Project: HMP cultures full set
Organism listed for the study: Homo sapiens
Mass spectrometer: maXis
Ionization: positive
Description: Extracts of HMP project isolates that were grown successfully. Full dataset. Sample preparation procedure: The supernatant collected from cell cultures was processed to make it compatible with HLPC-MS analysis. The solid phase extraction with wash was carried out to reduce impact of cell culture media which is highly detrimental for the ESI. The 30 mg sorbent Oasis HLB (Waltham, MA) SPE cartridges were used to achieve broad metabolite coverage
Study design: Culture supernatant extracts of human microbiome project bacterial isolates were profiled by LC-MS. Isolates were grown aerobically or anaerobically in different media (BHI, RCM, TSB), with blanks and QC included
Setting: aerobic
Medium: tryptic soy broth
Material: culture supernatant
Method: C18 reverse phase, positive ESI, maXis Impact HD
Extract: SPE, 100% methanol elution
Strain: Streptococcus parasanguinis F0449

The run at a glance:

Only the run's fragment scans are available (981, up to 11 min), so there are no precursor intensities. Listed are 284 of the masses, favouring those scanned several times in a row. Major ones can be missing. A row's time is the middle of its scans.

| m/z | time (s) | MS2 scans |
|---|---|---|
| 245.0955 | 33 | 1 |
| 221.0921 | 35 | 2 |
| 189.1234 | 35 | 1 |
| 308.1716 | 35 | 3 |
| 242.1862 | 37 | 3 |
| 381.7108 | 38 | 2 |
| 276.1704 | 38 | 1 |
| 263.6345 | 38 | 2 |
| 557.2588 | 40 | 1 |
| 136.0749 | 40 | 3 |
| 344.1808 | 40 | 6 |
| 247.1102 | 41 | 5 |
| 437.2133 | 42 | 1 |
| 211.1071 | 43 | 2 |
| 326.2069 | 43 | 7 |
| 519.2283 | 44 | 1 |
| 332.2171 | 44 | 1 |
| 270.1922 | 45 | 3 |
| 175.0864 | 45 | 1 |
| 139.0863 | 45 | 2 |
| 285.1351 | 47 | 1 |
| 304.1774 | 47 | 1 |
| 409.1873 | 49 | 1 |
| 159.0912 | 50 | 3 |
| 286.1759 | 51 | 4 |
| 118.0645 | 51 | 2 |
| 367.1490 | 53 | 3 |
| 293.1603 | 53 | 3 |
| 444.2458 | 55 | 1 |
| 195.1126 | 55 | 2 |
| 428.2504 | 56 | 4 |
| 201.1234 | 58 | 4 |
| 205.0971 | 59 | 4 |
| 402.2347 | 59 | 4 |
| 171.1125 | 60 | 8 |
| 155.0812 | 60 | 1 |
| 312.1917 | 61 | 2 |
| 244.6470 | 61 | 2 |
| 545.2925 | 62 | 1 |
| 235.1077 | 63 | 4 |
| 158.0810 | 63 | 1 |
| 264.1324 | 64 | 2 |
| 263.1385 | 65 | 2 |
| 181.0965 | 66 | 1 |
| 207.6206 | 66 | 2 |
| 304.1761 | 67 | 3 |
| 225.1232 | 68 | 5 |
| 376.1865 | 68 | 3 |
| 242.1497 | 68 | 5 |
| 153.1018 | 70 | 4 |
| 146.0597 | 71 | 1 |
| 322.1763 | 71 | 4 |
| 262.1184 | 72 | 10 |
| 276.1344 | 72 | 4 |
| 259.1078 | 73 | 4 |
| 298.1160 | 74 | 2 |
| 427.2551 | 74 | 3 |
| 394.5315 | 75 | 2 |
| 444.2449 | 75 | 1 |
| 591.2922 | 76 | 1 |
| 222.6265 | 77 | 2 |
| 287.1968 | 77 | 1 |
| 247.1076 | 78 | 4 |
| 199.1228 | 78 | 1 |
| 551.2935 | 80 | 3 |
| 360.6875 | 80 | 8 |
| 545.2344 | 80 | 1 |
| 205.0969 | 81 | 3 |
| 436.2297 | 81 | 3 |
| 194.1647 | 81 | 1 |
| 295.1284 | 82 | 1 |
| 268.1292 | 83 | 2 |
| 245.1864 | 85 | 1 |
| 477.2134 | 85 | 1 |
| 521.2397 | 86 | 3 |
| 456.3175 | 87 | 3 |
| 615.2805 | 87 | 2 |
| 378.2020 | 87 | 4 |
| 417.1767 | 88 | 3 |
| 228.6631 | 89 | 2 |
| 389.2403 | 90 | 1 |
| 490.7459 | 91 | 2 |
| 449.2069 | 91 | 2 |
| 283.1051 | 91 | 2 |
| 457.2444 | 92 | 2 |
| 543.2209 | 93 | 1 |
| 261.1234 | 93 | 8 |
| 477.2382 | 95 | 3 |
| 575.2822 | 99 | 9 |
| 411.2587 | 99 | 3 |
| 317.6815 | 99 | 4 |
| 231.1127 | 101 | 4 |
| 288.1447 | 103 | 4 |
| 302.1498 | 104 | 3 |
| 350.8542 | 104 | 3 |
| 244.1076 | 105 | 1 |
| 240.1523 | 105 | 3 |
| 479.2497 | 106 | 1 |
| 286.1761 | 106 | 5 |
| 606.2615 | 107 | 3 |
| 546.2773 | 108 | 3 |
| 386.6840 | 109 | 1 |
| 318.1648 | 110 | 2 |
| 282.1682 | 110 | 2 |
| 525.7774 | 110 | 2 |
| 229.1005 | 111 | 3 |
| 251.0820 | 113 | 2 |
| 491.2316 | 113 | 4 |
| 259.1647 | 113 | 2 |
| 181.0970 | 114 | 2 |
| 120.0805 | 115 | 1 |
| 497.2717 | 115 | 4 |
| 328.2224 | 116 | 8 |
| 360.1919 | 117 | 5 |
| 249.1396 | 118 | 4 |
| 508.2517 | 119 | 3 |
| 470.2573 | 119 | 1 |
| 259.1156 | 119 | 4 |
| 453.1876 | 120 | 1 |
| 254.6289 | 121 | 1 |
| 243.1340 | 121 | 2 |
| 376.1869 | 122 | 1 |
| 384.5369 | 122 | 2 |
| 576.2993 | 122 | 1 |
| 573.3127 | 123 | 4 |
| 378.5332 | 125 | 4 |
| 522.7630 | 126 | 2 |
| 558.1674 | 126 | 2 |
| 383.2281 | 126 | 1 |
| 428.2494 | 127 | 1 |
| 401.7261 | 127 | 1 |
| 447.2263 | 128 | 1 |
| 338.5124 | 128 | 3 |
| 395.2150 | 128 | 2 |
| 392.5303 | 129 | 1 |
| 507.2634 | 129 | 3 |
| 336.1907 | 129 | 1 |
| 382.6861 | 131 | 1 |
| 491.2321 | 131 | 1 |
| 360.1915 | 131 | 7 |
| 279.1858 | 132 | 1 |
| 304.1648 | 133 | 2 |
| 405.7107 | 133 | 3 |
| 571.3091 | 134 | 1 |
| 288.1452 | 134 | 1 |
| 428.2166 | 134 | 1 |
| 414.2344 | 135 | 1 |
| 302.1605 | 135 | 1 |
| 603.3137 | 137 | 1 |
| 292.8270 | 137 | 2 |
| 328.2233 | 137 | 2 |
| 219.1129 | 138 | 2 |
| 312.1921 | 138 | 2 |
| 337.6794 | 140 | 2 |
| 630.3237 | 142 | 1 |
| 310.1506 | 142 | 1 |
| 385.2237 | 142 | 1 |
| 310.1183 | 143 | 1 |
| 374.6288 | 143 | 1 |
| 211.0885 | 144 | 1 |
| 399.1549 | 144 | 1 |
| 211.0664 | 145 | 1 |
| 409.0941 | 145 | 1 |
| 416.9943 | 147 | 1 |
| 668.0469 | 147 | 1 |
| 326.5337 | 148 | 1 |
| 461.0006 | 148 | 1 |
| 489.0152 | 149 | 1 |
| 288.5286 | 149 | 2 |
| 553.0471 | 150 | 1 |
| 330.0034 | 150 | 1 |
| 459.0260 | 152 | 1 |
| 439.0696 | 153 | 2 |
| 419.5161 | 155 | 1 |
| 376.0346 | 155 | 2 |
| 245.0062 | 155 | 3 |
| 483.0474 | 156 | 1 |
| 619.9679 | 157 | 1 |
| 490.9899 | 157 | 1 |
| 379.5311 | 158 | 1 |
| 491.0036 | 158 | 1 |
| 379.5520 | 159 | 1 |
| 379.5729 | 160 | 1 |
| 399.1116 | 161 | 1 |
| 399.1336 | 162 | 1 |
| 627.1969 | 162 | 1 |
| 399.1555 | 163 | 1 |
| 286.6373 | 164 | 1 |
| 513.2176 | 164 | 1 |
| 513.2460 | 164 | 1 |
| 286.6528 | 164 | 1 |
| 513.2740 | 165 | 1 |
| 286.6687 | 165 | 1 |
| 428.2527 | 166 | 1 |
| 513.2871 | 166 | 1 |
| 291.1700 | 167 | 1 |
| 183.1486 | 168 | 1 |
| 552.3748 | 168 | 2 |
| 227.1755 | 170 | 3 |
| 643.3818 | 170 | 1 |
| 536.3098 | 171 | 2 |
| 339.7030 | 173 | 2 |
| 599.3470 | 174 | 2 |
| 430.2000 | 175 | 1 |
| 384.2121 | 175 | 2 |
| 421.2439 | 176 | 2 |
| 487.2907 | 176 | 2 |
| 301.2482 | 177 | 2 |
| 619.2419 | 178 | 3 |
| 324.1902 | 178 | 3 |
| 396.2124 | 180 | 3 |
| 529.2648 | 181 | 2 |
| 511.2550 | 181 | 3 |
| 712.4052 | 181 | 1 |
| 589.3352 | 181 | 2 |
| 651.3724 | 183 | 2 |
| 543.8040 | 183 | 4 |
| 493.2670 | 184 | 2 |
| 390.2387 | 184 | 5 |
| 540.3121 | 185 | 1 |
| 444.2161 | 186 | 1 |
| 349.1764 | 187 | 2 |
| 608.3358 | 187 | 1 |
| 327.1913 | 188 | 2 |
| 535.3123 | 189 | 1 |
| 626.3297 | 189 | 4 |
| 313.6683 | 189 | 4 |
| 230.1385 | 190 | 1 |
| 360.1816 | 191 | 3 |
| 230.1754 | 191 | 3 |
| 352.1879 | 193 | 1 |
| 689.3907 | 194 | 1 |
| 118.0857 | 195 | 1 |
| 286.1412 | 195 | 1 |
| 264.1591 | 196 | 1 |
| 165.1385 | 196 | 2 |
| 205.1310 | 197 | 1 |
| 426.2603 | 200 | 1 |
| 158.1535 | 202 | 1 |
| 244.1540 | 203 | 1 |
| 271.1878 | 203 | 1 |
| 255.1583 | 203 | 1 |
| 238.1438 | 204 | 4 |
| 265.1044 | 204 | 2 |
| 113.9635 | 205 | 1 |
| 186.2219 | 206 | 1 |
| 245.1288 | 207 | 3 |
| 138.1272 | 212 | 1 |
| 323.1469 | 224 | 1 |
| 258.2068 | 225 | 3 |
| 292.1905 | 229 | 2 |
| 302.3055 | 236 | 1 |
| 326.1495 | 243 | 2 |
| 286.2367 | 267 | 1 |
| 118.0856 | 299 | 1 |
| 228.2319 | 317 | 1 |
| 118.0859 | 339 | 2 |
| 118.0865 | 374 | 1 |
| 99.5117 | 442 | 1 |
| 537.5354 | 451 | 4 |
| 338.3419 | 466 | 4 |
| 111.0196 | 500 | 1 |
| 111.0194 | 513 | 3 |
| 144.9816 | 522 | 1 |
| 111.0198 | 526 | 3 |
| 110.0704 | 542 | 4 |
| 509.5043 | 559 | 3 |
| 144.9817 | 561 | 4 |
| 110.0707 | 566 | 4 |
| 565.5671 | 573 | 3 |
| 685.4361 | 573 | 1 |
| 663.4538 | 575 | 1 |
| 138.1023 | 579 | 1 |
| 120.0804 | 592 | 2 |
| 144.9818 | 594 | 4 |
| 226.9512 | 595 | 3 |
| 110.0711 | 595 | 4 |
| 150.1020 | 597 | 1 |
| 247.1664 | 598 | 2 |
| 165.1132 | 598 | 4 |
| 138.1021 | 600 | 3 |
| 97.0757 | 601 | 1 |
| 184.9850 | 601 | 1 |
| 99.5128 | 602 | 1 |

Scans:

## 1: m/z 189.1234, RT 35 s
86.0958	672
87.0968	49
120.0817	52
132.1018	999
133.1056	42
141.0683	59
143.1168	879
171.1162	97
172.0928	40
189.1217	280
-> [M+H]+ of C8H16N2O3; a weak lead is Gly-Leu, CC(C)CC(NC(=O)CN)C(=O)O or something close to it. This scan alone may not settle the call. Confidence 0.54.
Peak assignments:
- 86.0958 C5H12N+
- 132.1018 C6H14NO2+
- 143.1168 C7H15N2O+
- 189.1217 C8H17N2O3+ (precursor)

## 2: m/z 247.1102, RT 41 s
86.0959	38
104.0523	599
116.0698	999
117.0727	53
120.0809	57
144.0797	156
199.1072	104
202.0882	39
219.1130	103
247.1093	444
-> [M+H]+ of C10H18N2O3S; probably Methionylproline, CSCCC(N)C(=O)N1CCCC1C(=O)O or a near isomer. Confidence 0.75.
Peak assignments:
- 104.0523 C4H10NS+
- 116.0698 C5H10NO2+
- 120.0809 C8H10N+
- 144.0797 C10H10N+
- 199.1072 C9H15N2O3+
- 247.1093 C10H19N2O3S+ (precursor)

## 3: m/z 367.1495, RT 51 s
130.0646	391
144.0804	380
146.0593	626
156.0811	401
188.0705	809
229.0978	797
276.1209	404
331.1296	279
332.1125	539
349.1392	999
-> [M+H]+ of C17H22N2O7; probably 1-beta-D-Glucopyranosyl-L-tryptophan, NC(Cc1cn(C2OC(CO)C(O)C(O)C2O)c2ccccc12)C(=O)O or a near isomer. Confidence 0.83.
Peak assignments:
- 130.0646 C9H8N+
- 144.0804 C10H10N+
- 146.0593 C9H8NO+
- 156.0811 C11H10N+
- 188.0705 C11H10NO2+
- 276.1209 C15H18NO4+
- 332.1125 C17H18NO6+
- 349.1392 C17H21N2O6+

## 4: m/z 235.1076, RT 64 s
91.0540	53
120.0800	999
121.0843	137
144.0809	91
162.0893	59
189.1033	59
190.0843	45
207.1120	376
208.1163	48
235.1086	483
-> [M+H]+ of C12H14N2O3; probably CYCLO(-PHE-SER), O=C1NC(Cc2ccccc2)C(=O)NC1CO or a near isomer. Confidence 0.71.
Peak assignments:
- 91.0540 C7H7+
- 120.0800 C8H10N+
- 144.0809 C10H10N+
- 190.0843 C11H12NO2+
- 207.1120 C11H15N2O2+
- 235.1086 C12H15N2O3+ (precursor)

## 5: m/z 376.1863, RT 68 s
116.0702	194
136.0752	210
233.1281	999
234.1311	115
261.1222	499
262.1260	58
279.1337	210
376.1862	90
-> [M+H]+ of C19H25N3O5; probably Pro-Tyr-Pro, O=C(NC(Cc1ccc(O)cc1)C(=O)N1CCCC1C(=O)O)C1CCCN1 or a near isomer. Confidence 0.74.
Peak assignments:
- 116.0702 C5H10NO2+
- 136.0752 C8H10NO+
- 233.1281 C13H17N2O2+
- 261.1222 C14H17N2O3+
- 279.1337 C14H19N2O4+
- 376.1862 C19H26N3O5+ (precursor)

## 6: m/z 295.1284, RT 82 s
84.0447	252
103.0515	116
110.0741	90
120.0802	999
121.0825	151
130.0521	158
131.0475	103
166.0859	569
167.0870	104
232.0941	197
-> Tentatively Glutamylphenylalanine, NC(CCC(=O)NC(Cc1ccccc1)C(=O)O)C(=O)O (C14H18N2O5, [M+H]+). Confidence 0.61. Class: Carboxylic acids and derivatives.
Peak assignments:
- 84.0447 C4H6NO+
- 120.0802 C8H10N+
- 130.0521 C8H6N2+•
- 166.0859 C9H12NO2+
Candidates for C14H18N2O5 [M+H]+, with the chance of each:
- Glutamylphenylalanine, NC(CCC(=O)NC(Cc1ccccc1)C(=O)O)C(=O)O 61%
- other 39%

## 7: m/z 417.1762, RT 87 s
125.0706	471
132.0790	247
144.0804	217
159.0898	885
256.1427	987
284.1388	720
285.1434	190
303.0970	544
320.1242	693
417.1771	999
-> [M+H]+ of C20H24N4O6; probably O=C(O)CC(NC(=O)C(Cc1c[nH]c2ccccc12)NC(=O)C1CCCN1)C(=O)O or a near isomer. Confidence 0.76.
Peak assignments:
- 125.0706 C6H9N2O+
- 144.0804 C10H10N+
- 256.1427 C15H18N3O+
- 284.1388 C16H18N3O2+
- 303.0970 C15H15N2O5+
- 417.1771 C20H25N4O6+ (precursor)

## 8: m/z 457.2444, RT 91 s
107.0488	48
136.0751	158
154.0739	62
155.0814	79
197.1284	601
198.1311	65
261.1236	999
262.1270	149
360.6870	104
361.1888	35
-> [M+H]+ of C24H32N4O5; a weak lead is Mabetailiamide, CC(C)C1NC(=O)C2CCCN2C(=O)C(Cc2ccc(O)cc2)NC(=O)C2CCCN2C1=O or something close to it. Confidence 0.59.
Peak assignments:
- 107.0488 C7H7O+
- 136.0751 C8H10NO+
- 155.0814 C7H11N2O2+
- 197.1284 C10H17N2O2+
- 261.1236 C14H17N2O3+

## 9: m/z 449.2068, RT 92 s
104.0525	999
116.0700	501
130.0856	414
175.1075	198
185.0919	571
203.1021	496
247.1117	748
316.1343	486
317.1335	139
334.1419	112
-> [M+H]+ of C18H32N4O7S; probably CSCCC(NC(=O)C(NC(=O)C(N)C(C)O)C(C)O)C(=O)N1CCCC1C(=O)O or a near isomer. Confidence 0.77.
Peak assignments:
- 104.0525 C4H10NS+
- 116.0700 C5H10NO2+
- 130.0856 C6H12NO2+
- 175.1075 C7H15N2O3+
- 185.0919 C8H13N2O3+
- 203.1021 C8H15N2O4+
- 317.1335 C13H21N2O7+
- 334.1419 C13H24N3O5S+

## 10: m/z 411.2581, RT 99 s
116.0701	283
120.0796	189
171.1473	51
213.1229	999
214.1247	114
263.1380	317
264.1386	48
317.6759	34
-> [M+H]+ of C20H34N4O5; probably CC(C)C(N)C(=O)NC(C(=O)N1CCCC1C(=O)N1CCCC1C(=O)O)C(C)C or a near isomer. Confidence 0.75. Class: Polypeptides.
Peak assignments:
- 116.0701 C5H10NO2+
- 120.0796 C8H10N+
- 213.1229 C10H17N2O3+
- 263.1380 C14H19N2O3+

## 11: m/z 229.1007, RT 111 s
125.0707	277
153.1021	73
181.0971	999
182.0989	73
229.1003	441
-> [M+H]+ of C10H16N2O2S; a weak lead is cyclo(methionylpropyl), CSCCC1NC(=O)C2CCCN2C1=O or something close to it. Confidence 0.60.
Peak assignments:
- 125.0707 C6H9N2O+
- 153.1021 C8H13N2O+
- 181.0971 C9H13N2O2+
- 229.1003 C10H17N2O2S+ (precursor)

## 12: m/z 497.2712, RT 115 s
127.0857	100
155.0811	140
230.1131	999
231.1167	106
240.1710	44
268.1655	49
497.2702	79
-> [M+H]+ of C22H36N6O7; a weak lead is CCC(C)C(NC(=O)C1CCCN1C(=O)CN)C(=O)N1CCCC1C(=O)NC(CC(N)=O)C(=O)O or something close to it. Confidence 0.52. Class: Polypeptides.
Peak assignments:
- 127.0857 C6H11N2O+
- 155.0811 C7H11N2O2+
- 230.1131 C9H16N3O4+
- 497.2702 C22H37N6O7+ (precursor)

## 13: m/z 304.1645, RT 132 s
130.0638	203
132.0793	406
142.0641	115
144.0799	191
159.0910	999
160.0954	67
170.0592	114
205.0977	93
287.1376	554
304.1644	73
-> [M+H]+ of C16H21N3O3; a weak lead is tryptophylvaline, CC(C)C(NC(=O)C(N)Cc1c[nH]c2ccccc12)C(=O)O or something close to it. Confidence 0.56.
Peak assignments:
- 130.0638 C9H8N+
- 132.0793 C9H10N+
- 142.0641 C10H8N+
- 144.0799 C10H10N+
- 159.0910 C10H11N2+
- 170.0592 C11H8NO+
- 287.1376 C16H19N2O3+
- 304.1644 C16H22N3O3+ (precursor)

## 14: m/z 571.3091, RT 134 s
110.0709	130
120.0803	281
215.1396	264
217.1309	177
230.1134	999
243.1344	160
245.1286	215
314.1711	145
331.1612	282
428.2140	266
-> [M+H]+ of C25H42N6O9; a weak lead is CCC(C)C(NC(=O)C(N)CCC(=O)O)C(=O)NC(C(=O)N1CCCC1C(=O)NC(CC(N)=O)C(=O)O)C(C)C or something close to it. Confidence 0.51.
Peak assignments:
- 110.0709 C5H8N3+
- 120.0803 C8H10N+
- 215.1396 C13H17N3+•
- 230.1134 C9H16N3O4+
- 245.1286 C14H17N2O2+
Candidates for C25H42N6O9 [M+H]+, with the chance of each:
- CCC(C)C(NC(=O)C(N)CCC(=O)O)C(=O)NC(C(=O)N1CCCC1C(=O)NC(CC(N)=O)C(=O)O)C(C)C 13%
- other 87%

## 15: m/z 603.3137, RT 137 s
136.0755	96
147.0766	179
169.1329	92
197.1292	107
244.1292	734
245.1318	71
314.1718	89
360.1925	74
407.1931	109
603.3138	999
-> [M+H]+ of C29H42N6O8; probably CC(C)C(N)C(=O)N1CCCC1C(=O)NC(Cc1ccc(O)cc1)C(=O)N1CCCC1C(=O)NC(CCC(N)=O)C(=O)O or a near isomer. Confidence 0.78.
Peak assignments:
- 136.0755 C8H10NO+
- 147.0766 C5H11N2O3+
- 169.1329 C9H17N2O+
- 244.1292 C10H18N3O4+

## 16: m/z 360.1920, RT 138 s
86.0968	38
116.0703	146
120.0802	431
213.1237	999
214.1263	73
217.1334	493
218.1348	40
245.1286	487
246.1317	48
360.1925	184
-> [M+H]+ of C19H25N3O4; probably Phe-Pro-Pro, NC(Cc1ccccc1)C(=O)N1CCCC1C(=O)N1CCCC1C(=O)O or a near isomer. Confidence 0.75. Class: Polypeptides.
Peak assignments:
- 116.0703 C5H10NO2+
- 120.0802 C8H10N+
- 213.1237 C10H17N2O3+
- 217.1334 C13H17N2O+
- 245.1286 C14H17N2O2+
- 360.1925 C19H26N3O4+ (precursor)

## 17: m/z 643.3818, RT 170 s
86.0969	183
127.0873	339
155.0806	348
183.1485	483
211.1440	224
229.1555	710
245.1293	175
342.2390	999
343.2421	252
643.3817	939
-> [M+H]+ of C33H50N6O7; a weak lead is CCC(C)C(NC(=O)C1CCCN1C(=O)C(Cc1ccccc1)NC(=O)C1CCCN1C(=O)CN)C(=O)NC(CC(C)C)C(=O)O or something close to it. Confidence 0.50.
Peak assignments:
- 86.0969 C5H12N+
- 155.0806 C7H11N2O2+
- 183.1485 C10H19N2O+
- 211.1440 C11H19N2O2+
- 229.1555 C14H19N3+•
- 643.3817 C33H51N6O7+ (precursor)
Candidates for C33H50N6O7 [M+H]+, with the chance of each:
- CCC(C)C(NC(=O)C1CCCN1C(=O)C(Cc1ccccc1)NC(=O)C1CCCN1C(=O)CN)C(=O)NC(CC(C)C)C(=O)O 19%
- CCC(C)C(NC(=O)C(NC(=O)C1CCCN1C(=O)C(Cc1ccccc1)NC(=O)C1CCCN1C(=O)CN)C(C)CC)C(=O)O 14%
- other 67%

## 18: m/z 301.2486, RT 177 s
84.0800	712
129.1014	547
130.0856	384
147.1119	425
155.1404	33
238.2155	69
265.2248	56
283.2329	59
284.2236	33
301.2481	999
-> Tentatively Lys-C10:0, CCCCCCCCCC(=O)NC(CCCCN)C(=O)O (C16H32N2O3, [M+H]+). Confidence 0.64.
Peak assignments:
- 84.0800 C5H10N+
- 129.1014 C6H13N2O+
- 130.0856 C6H12NO2+
- 147.1119 C6H15N2O2+
- 238.2155 C15H28NO+
- 265.2248 C16H29N2O+
- 301.2481 C16H33N2O3+ (precursor)
Candidates for C16H32N2O3 [M+H]+, with the chance of each:
- Lys-C10:0, CCCCCCCCCC(=O)NC(CCCCN)C(=O)O 64%
- other 36%

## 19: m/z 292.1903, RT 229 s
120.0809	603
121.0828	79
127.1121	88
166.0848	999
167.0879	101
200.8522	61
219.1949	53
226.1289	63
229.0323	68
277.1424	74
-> [M+H]+ of C17H25NO3; probably Phe-C8:0, CCCCCCCC(=O)NC(Cc1ccccc1)C(=O)O or a near isomer. This scan alone may not settle the call. Confidence 0.70.
Peak assignments:
- 120.0809 C8H10N+
- 127.1121 C8H15O+
- 166.0848 C9H12NO2+
Candidates for C17H25NO3 [M+H]+, with the chance of each:
- Phe-C8:0, CCCCCCCC(=O)NC(Cc1ccccc1)C(=O)O 38%
- other 62%

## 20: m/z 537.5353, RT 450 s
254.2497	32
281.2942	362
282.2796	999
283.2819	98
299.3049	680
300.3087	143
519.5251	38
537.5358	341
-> [M+H]+ of C34H68N2O2; a weak lead is N-[2-(hexadecanoylamino)ethyl]hexadecanamide, CCCCCCCCCCCCCCCC(=O)NCCNC(=O)CCCCCCCCCCCCCCC or something close to it. Confidence 0.67. Class: Fatty Acyls.
Peak assignments:
- 281.2942 C18H37N2+
- 282.2796 C18H36NO+
- 299.3049 C18H39N2O+
- 537.5358 C34H69N2O2+ (precursor)

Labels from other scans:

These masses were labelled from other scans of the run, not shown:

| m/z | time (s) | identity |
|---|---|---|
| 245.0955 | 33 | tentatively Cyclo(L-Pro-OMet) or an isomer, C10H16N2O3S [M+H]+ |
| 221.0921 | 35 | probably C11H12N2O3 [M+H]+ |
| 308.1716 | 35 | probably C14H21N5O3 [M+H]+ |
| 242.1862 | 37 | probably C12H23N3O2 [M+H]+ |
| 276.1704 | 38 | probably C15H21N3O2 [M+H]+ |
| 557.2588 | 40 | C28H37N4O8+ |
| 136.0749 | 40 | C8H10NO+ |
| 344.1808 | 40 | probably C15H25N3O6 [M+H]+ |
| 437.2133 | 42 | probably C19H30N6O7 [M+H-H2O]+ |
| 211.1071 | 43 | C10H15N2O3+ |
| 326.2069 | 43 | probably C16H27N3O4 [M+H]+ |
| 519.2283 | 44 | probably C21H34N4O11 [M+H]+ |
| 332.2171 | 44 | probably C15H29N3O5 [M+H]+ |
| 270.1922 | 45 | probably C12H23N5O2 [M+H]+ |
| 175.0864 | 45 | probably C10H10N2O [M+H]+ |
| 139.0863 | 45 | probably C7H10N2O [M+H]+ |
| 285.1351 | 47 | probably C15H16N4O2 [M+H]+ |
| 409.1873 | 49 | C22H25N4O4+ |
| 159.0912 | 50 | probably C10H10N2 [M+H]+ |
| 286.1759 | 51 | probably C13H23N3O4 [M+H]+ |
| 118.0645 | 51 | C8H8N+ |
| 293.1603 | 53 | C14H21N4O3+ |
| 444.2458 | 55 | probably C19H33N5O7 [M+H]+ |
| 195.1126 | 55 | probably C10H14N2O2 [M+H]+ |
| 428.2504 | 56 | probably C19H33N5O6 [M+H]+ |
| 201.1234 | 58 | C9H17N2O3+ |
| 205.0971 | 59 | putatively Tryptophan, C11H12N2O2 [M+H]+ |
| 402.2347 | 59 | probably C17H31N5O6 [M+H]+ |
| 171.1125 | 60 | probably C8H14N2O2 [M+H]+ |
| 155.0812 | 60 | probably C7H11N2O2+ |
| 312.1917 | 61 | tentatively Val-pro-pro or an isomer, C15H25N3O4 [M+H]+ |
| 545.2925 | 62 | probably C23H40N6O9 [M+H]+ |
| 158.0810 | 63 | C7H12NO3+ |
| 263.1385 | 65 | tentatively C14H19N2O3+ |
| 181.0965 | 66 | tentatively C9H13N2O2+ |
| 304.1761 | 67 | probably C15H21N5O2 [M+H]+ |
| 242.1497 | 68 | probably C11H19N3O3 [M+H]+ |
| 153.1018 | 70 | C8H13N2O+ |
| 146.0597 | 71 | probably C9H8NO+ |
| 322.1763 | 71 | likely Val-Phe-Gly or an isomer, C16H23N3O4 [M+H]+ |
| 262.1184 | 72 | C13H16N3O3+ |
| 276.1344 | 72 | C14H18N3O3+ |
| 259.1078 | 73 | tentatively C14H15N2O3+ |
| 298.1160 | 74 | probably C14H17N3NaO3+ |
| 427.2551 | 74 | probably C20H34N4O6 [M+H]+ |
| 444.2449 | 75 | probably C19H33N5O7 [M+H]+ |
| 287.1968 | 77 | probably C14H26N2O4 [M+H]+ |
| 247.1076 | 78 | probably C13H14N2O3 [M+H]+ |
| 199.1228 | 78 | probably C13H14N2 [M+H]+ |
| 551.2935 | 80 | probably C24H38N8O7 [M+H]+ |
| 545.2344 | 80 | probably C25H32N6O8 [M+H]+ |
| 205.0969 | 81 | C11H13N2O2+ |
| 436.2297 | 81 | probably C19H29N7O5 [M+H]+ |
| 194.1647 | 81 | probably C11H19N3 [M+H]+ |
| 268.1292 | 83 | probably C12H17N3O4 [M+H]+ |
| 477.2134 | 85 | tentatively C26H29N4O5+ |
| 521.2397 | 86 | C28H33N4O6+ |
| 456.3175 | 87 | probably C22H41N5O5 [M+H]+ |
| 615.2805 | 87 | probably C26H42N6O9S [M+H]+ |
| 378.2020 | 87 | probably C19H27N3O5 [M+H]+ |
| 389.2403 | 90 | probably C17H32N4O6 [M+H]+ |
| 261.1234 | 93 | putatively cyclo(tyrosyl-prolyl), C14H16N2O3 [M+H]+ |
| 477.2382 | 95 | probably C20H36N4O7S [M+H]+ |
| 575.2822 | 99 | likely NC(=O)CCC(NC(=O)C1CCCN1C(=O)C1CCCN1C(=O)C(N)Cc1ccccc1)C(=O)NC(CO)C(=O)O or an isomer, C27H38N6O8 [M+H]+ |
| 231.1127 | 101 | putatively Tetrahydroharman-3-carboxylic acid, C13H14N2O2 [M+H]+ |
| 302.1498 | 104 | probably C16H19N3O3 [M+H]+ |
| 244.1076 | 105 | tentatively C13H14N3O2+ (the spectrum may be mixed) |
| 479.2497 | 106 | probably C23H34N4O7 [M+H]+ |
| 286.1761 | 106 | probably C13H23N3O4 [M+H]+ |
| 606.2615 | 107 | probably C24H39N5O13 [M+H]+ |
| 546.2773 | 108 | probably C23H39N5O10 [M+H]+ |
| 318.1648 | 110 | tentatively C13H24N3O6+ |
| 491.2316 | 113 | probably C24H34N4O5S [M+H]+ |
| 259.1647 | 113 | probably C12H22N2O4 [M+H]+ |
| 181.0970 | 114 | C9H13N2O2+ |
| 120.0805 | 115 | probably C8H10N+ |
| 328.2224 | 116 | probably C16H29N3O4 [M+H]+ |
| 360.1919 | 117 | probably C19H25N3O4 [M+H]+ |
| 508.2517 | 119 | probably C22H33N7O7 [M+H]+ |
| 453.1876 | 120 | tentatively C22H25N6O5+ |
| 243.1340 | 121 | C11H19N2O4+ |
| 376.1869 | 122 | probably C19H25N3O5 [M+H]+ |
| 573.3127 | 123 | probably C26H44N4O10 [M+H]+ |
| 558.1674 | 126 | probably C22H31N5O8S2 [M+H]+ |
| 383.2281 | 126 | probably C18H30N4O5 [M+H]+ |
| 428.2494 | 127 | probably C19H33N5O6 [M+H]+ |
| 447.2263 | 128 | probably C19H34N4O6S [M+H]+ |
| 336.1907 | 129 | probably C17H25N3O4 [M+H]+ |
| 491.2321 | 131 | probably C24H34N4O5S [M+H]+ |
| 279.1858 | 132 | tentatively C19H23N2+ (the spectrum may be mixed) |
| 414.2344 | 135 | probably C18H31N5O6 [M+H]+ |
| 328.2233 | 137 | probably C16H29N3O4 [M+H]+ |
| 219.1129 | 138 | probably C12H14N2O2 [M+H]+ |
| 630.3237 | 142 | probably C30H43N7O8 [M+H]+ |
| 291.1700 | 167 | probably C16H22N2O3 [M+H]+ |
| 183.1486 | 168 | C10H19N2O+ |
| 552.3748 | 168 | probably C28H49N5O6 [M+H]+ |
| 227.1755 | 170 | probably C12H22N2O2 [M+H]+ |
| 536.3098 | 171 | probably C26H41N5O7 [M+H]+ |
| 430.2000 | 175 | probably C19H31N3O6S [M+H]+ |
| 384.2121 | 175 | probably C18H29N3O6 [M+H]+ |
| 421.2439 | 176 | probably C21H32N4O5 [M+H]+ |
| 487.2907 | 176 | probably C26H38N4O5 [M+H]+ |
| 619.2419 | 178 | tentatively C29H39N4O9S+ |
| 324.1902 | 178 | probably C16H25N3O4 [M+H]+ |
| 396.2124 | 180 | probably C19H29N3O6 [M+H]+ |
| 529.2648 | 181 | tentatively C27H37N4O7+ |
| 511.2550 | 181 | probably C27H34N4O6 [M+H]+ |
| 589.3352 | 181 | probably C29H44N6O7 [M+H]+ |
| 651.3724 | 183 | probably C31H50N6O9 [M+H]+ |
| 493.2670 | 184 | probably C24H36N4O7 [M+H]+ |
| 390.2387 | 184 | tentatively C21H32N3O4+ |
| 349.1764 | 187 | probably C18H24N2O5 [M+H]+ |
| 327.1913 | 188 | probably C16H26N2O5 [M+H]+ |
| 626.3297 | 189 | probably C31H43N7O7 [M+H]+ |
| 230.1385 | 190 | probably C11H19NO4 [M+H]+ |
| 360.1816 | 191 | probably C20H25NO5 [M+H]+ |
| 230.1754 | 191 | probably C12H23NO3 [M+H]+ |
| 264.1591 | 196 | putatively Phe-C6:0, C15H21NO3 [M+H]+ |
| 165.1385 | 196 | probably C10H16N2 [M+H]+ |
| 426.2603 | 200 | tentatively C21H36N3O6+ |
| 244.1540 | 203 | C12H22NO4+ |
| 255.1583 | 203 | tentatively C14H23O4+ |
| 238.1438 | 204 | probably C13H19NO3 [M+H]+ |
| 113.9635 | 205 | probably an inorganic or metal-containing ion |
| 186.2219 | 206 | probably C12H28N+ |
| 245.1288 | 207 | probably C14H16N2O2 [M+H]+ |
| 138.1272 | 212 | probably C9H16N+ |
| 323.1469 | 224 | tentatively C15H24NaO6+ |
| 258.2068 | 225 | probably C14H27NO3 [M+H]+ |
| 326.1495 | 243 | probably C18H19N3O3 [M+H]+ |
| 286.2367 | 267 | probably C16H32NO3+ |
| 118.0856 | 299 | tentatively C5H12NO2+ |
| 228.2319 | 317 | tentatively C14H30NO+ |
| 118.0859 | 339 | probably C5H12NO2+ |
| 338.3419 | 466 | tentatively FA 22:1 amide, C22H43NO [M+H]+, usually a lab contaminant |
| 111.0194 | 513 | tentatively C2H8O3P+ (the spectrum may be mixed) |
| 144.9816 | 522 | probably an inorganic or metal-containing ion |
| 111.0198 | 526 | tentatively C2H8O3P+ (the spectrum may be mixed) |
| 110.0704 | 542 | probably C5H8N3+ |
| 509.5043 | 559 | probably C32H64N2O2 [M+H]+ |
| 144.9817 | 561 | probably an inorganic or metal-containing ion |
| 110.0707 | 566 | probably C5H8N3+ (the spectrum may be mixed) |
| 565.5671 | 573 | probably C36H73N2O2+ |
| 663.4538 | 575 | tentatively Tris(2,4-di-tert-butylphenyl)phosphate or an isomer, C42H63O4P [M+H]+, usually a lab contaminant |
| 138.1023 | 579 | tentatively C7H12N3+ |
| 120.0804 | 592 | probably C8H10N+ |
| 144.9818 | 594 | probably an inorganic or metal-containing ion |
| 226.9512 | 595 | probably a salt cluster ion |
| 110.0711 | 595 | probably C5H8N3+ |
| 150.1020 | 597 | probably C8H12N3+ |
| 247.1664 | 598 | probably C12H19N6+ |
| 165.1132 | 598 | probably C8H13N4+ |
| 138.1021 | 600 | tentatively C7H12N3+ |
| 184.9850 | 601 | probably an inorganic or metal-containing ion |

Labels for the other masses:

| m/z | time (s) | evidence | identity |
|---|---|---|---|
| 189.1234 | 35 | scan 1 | tentatively Gly-Leu or an isomer, C8H16N2O3 [M+H]+ |
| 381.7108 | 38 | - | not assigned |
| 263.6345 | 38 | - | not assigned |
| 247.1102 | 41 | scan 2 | likely Methionylproline or an isomer, C10H18N2O3S [M+H]+ |
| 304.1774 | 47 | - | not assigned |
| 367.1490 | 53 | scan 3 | likely 1-beta-D-Glucopyranosyl-L-tryptophan or an isomer, C17H22N2O7 [M+H]+ |
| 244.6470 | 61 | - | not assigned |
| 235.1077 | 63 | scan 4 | likely CYCLO(-PHE-SER) or an isomer, C12H14N2O3 [M+H]+ |
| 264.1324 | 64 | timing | probably [M+Na]+ of the molecule that gives 242.1497 (C11H19N3O3) |
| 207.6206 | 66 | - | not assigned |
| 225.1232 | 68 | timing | probably [M+H-NH3]+ of the molecule that gives 242.1497 (C11H19N3O3) |
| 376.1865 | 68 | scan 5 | likely Pro-Tyr-Pro or an isomer, C19H25N3O5 [M+H]+ |
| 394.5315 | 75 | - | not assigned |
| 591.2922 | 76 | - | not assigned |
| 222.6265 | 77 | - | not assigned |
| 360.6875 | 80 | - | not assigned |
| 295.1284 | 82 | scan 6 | tentatively Glutamylphenylalanine, C14H18N2O5 [M+H]+ |
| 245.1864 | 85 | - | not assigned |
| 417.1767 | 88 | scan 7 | likely O=C(O)CC(NC(=O)C(Cc1c[nH]c2ccccc12)NC(=O)C1CCCN1)C(=O)O or an isomer, C20H24N4O6 [M+H]+ |
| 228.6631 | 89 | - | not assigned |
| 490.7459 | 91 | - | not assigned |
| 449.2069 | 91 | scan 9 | likely CSCCC(NC(=O)C(NC(=O)C(N)C(C)O)C(C)O)C(=O)N1CCCC1C(=O)O or an isomer, C18H32N4O7S [M+H]+ |
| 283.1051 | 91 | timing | probably [M+Na]+ of the molecule that gives 261.1234 (putatively cyclo(tyrosyl-prolyl)) |
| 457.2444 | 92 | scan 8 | tentatively Mabetailiamide or an isomer, C24H32N4O5 [M+H]+ |
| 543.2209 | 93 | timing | probably [2M+Na]+ of the molecule that gives 261.1234 (putatively cyclo(tyrosyl-prolyl)) |
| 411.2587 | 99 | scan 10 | likely CC(C)C(N)C(=O)NC(C(=O)N1CCCC1C(=O)N1CCCC1C(=O)O)C(C)C or an isomer, C20H34N4O5 [M+H]+ |
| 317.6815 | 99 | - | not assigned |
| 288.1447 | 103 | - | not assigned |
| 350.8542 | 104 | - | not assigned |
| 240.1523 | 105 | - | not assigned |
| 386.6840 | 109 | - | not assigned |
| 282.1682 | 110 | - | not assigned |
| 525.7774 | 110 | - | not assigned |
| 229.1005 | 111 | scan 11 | tentatively cyclo(methionylpropyl) or an isomer, C10H16N2O2S [M+H]+ |
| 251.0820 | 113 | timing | probably [M+Na]+ of the molecule that gives 229.1005 (tentatively cyclo(methionylpropyl) or an isomer) |
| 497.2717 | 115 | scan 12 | tentatively CCC(C)C(NC(=O)C1CCCN1C(=O)CN)C(=O)N1CCCC1C(=O)NC(CC(N)=O)C(=O)O or an isomer, C22H36N6O7 [M+H]+ |
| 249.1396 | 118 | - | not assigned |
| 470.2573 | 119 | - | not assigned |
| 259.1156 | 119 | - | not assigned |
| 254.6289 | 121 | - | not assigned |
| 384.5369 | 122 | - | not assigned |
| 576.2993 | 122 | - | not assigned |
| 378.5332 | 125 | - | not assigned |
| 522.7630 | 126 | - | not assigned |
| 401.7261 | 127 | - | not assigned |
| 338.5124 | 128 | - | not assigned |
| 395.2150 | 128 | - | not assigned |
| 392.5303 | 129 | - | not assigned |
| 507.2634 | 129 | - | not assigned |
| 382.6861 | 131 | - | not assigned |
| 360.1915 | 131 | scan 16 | likely Phe-Pro-Pro or an isomer, C19H25N3O4 [M+H]+ |
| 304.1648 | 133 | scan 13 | tentatively tryptophylvaline or an isomer, C16H21N3O3 [M+H]+ |
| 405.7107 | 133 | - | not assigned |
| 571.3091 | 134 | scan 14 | tentatively CCC(C)C(NC(=O)C(N)CCC(=O)O)C(=O)NC(C(=O)N1CCCC1C(=O)NC(CC(N)=O)C(=O)O)C(C)C or an isomer, C25H42N6O9 [M+H]+ |
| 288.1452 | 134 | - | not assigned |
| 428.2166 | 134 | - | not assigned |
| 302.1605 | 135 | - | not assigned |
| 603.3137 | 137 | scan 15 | likely CC(C)C(N)C(=O)N1CCCC1C(=O)NC(Cc1ccc(O)cc1)C(=O)N1CCCC1C(=O)NC(CCC(N)=O)C(=O)O or an isomer, C29H42N6O8 [M+H]+ |
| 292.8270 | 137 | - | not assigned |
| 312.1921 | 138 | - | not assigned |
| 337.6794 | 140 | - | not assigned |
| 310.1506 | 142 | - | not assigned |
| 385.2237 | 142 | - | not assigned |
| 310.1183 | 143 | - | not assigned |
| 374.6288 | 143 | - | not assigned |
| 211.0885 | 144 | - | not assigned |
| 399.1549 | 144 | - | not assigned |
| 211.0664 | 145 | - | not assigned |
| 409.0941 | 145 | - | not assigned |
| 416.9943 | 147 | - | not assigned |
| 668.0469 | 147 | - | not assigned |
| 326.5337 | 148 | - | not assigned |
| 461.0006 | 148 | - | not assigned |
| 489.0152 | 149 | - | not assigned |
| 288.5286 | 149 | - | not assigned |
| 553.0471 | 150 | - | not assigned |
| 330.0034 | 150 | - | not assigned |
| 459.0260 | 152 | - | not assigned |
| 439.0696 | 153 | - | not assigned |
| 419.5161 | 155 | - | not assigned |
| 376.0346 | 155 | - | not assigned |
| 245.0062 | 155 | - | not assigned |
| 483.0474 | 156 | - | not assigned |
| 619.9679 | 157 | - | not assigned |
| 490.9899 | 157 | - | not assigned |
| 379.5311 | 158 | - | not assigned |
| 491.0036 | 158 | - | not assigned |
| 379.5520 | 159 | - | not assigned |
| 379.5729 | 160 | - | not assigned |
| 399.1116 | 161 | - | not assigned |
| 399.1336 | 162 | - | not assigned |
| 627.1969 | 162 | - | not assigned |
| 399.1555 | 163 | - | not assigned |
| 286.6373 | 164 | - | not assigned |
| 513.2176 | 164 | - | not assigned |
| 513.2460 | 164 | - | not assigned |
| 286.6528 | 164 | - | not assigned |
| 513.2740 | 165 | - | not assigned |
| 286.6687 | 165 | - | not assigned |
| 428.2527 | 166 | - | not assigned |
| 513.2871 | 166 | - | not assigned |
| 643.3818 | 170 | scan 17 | tentatively CCC(C)C(NC(=O)C1CCCN1C(=O)C(Cc1ccccc1)NC(=O)C1CCCN1C(=O)CN)C(=O)NC(CC(C)C)C(=O)O or an isomer, C33H50N6O7 [M+H]+ |
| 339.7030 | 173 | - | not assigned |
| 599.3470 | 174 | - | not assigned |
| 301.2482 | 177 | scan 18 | tentatively Lys-C10:0, C16H32N2O3 [M+H]+ |
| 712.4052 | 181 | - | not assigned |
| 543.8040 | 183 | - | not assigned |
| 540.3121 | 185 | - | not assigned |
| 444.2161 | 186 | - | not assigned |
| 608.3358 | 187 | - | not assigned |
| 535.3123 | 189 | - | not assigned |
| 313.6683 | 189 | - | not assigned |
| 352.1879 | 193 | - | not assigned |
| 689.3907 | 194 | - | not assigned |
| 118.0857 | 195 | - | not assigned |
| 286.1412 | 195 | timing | probably [M+Na]+ of the molecule that gives 264.1591 (putatively Phe-C6:0) |
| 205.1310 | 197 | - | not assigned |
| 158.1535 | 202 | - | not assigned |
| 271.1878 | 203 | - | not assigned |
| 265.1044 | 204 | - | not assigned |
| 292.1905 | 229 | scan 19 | likely Phe-C8:0 or an isomer, C17H25NO3 [M+H]+ |
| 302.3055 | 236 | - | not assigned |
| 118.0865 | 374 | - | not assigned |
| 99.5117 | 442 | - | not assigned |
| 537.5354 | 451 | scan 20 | tentatively N-[2-(hexadecanoylamino)ethyl]hexadecanamide or an isomer, C34H68N2O2 [M+H]+, usually a lab contaminant |
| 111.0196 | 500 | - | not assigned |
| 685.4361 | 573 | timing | probably [M+Na]+ of the molecule that gives 663.4538 (tentatively Tris(2,4-di-tert-butylphenyl)phosphate or an isomer), usually a lab contaminant |
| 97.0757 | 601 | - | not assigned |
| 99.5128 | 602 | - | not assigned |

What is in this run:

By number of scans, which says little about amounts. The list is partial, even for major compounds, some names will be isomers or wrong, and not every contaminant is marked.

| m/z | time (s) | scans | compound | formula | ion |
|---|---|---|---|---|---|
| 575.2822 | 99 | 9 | likely NC(=O)CCC(NC(=O)C1CCCN1C(=O)C1CCCN1C(=O)C(N)Cc1ccccc1)C(=O)NC(CO)C(=O)O or an isomer | C27H38N6O8 | [M+H]+ |
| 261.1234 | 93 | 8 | putatively cyclo(tyrosyl-prolyl) | C14H16N2O3 | [M+H]+ |
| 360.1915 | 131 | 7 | likely Phe-Pro-Pro or an isomer | C19H25N3O4 | [M+H]+ |
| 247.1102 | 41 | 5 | likely Methionylproline or an isomer | C10H18N2O3S | [M+H]+ |
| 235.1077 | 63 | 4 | likely CYCLO(-PHE-SER) or an isomer | C12H14N2O3 | [M+H]+ |
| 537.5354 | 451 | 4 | tentatively N-[2-(hexadecanoylamino)ethyl]hexadecanamide or an isomer, usually a lab contaminant | C34H68N2O2 | [M+H]+ |
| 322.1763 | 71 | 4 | likely Val-Phe-Gly or an isomer | C16H23N3O4 | [M+H]+ |
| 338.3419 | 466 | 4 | tentatively FA 22:1 amide, usually a lab contaminant | C22H43NO | [M+H]+ |
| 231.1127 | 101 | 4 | putatively Tetrahydroharman-3-carboxylic acid | C13H14N2O2 | [M+H]+ |
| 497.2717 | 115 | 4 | tentatively CCC(C)C(NC(=O)C1CCCN1C(=O)CN)C(=O)N1CCCC1C(=O)NC(CC(N)=O)C(=O)O or an isomer | C22H36N6O7 | [M+H]+ |
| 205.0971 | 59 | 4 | putatively Tryptophan | C11H12N2O2 | [M+H]+ |
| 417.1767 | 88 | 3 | likely O=C(O)CC(NC(=O)C(Cc1c[nH]c2ccccc12)NC(=O)C1CCCN1)C(=O)O or an isomer | C20H24N4O6 | [M+H]+ |
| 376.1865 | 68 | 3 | likely Pro-Tyr-Pro or an isomer | C19H25N3O5 | [M+H]+ |
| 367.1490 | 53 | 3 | likely 1-beta-D-Glucopyranosyl-L-tryptophan or an isomer | C17H22N2O7 | [M+H]+ |
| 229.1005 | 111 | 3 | tentatively cyclo(methionylpropyl) or an isomer | C10H16N2O2S | [M+H]+ |
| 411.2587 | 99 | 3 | likely CC(C)C(N)C(=O)NC(C(=O)N1CCCC1C(=O)N1CCCC1C(=O)O)C(C)C or an isomer | C20H34N4O5 | [M+H]+ |
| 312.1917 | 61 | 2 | tentatively Val-pro-pro or an isomer | C15H25N3O4 | [M+H]+ |
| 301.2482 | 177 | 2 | tentatively Lys-C10:0 | C16H32N2O3 | [M+H]+ |
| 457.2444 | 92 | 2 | tentatively Mabetailiamide or an isomer | C24H32N4O5 | [M+H]+ |
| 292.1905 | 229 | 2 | likely Phe-C8:0 or an isomer | C17H25NO3 | [M+H]+ |
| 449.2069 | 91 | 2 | likely CSCCC(NC(=O)C(NC(=O)C(N)C(C)O)C(C)O)C(=O)N1CCCC1C(=O)O or an isomer | C18H32N4O7S | [M+H]+ |
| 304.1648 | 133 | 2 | tentatively tryptophylvaline or an isomer | C16H21N3O3 | [M+H]+ |
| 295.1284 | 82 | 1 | tentatively Glutamylphenylalanine | C14H18N2O5 | [M+H]+ |
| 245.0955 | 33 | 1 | tentatively Cyclo(L-Pro-OMet) or an isomer | C10H16N2O3S | [M+H]+ |
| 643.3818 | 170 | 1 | tentatively CCC(C)C(NC(=O)C1CCCN1C(=O)C(Cc1ccccc1)NC(=O)C1CCCN1C(=O)CN)C(=O)NC(CC(C)C)C(=O)O or an isomer | C33H50N6O7 | [M+H]+ |
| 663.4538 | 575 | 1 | tentatively Tris(2,4-di-tert-butylphenyl)phosphate or an isomer, usually a lab contaminant | C42H63O4P | [M+H]+ |
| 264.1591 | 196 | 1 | putatively Phe-C6:0 | C15H21NO3 | [M+H]+ |
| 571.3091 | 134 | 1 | tentatively CCC(C)C(NC(=O)C(N)CCC(=O)O)C(=O)NC(C(=O)N1CCCC1C(=O)NC(CC(N)=O)C(=O)O)C(C)C or an isomer | C25H42N6O9 | [M+H]+ |
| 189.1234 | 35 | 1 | tentatively Gly-Leu or an isomer | C8H16N2O3 | [M+H]+ |
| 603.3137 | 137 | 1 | likely CC(C)C(N)C(=O)N1CCCC1C(=O)NC(Cc1ccc(O)cc1)C(=O)N1CCCC1C(=O)NC(CCC(N)=O)C(=O)O or an isomer | C29H42N6O8 | [M+H]+ |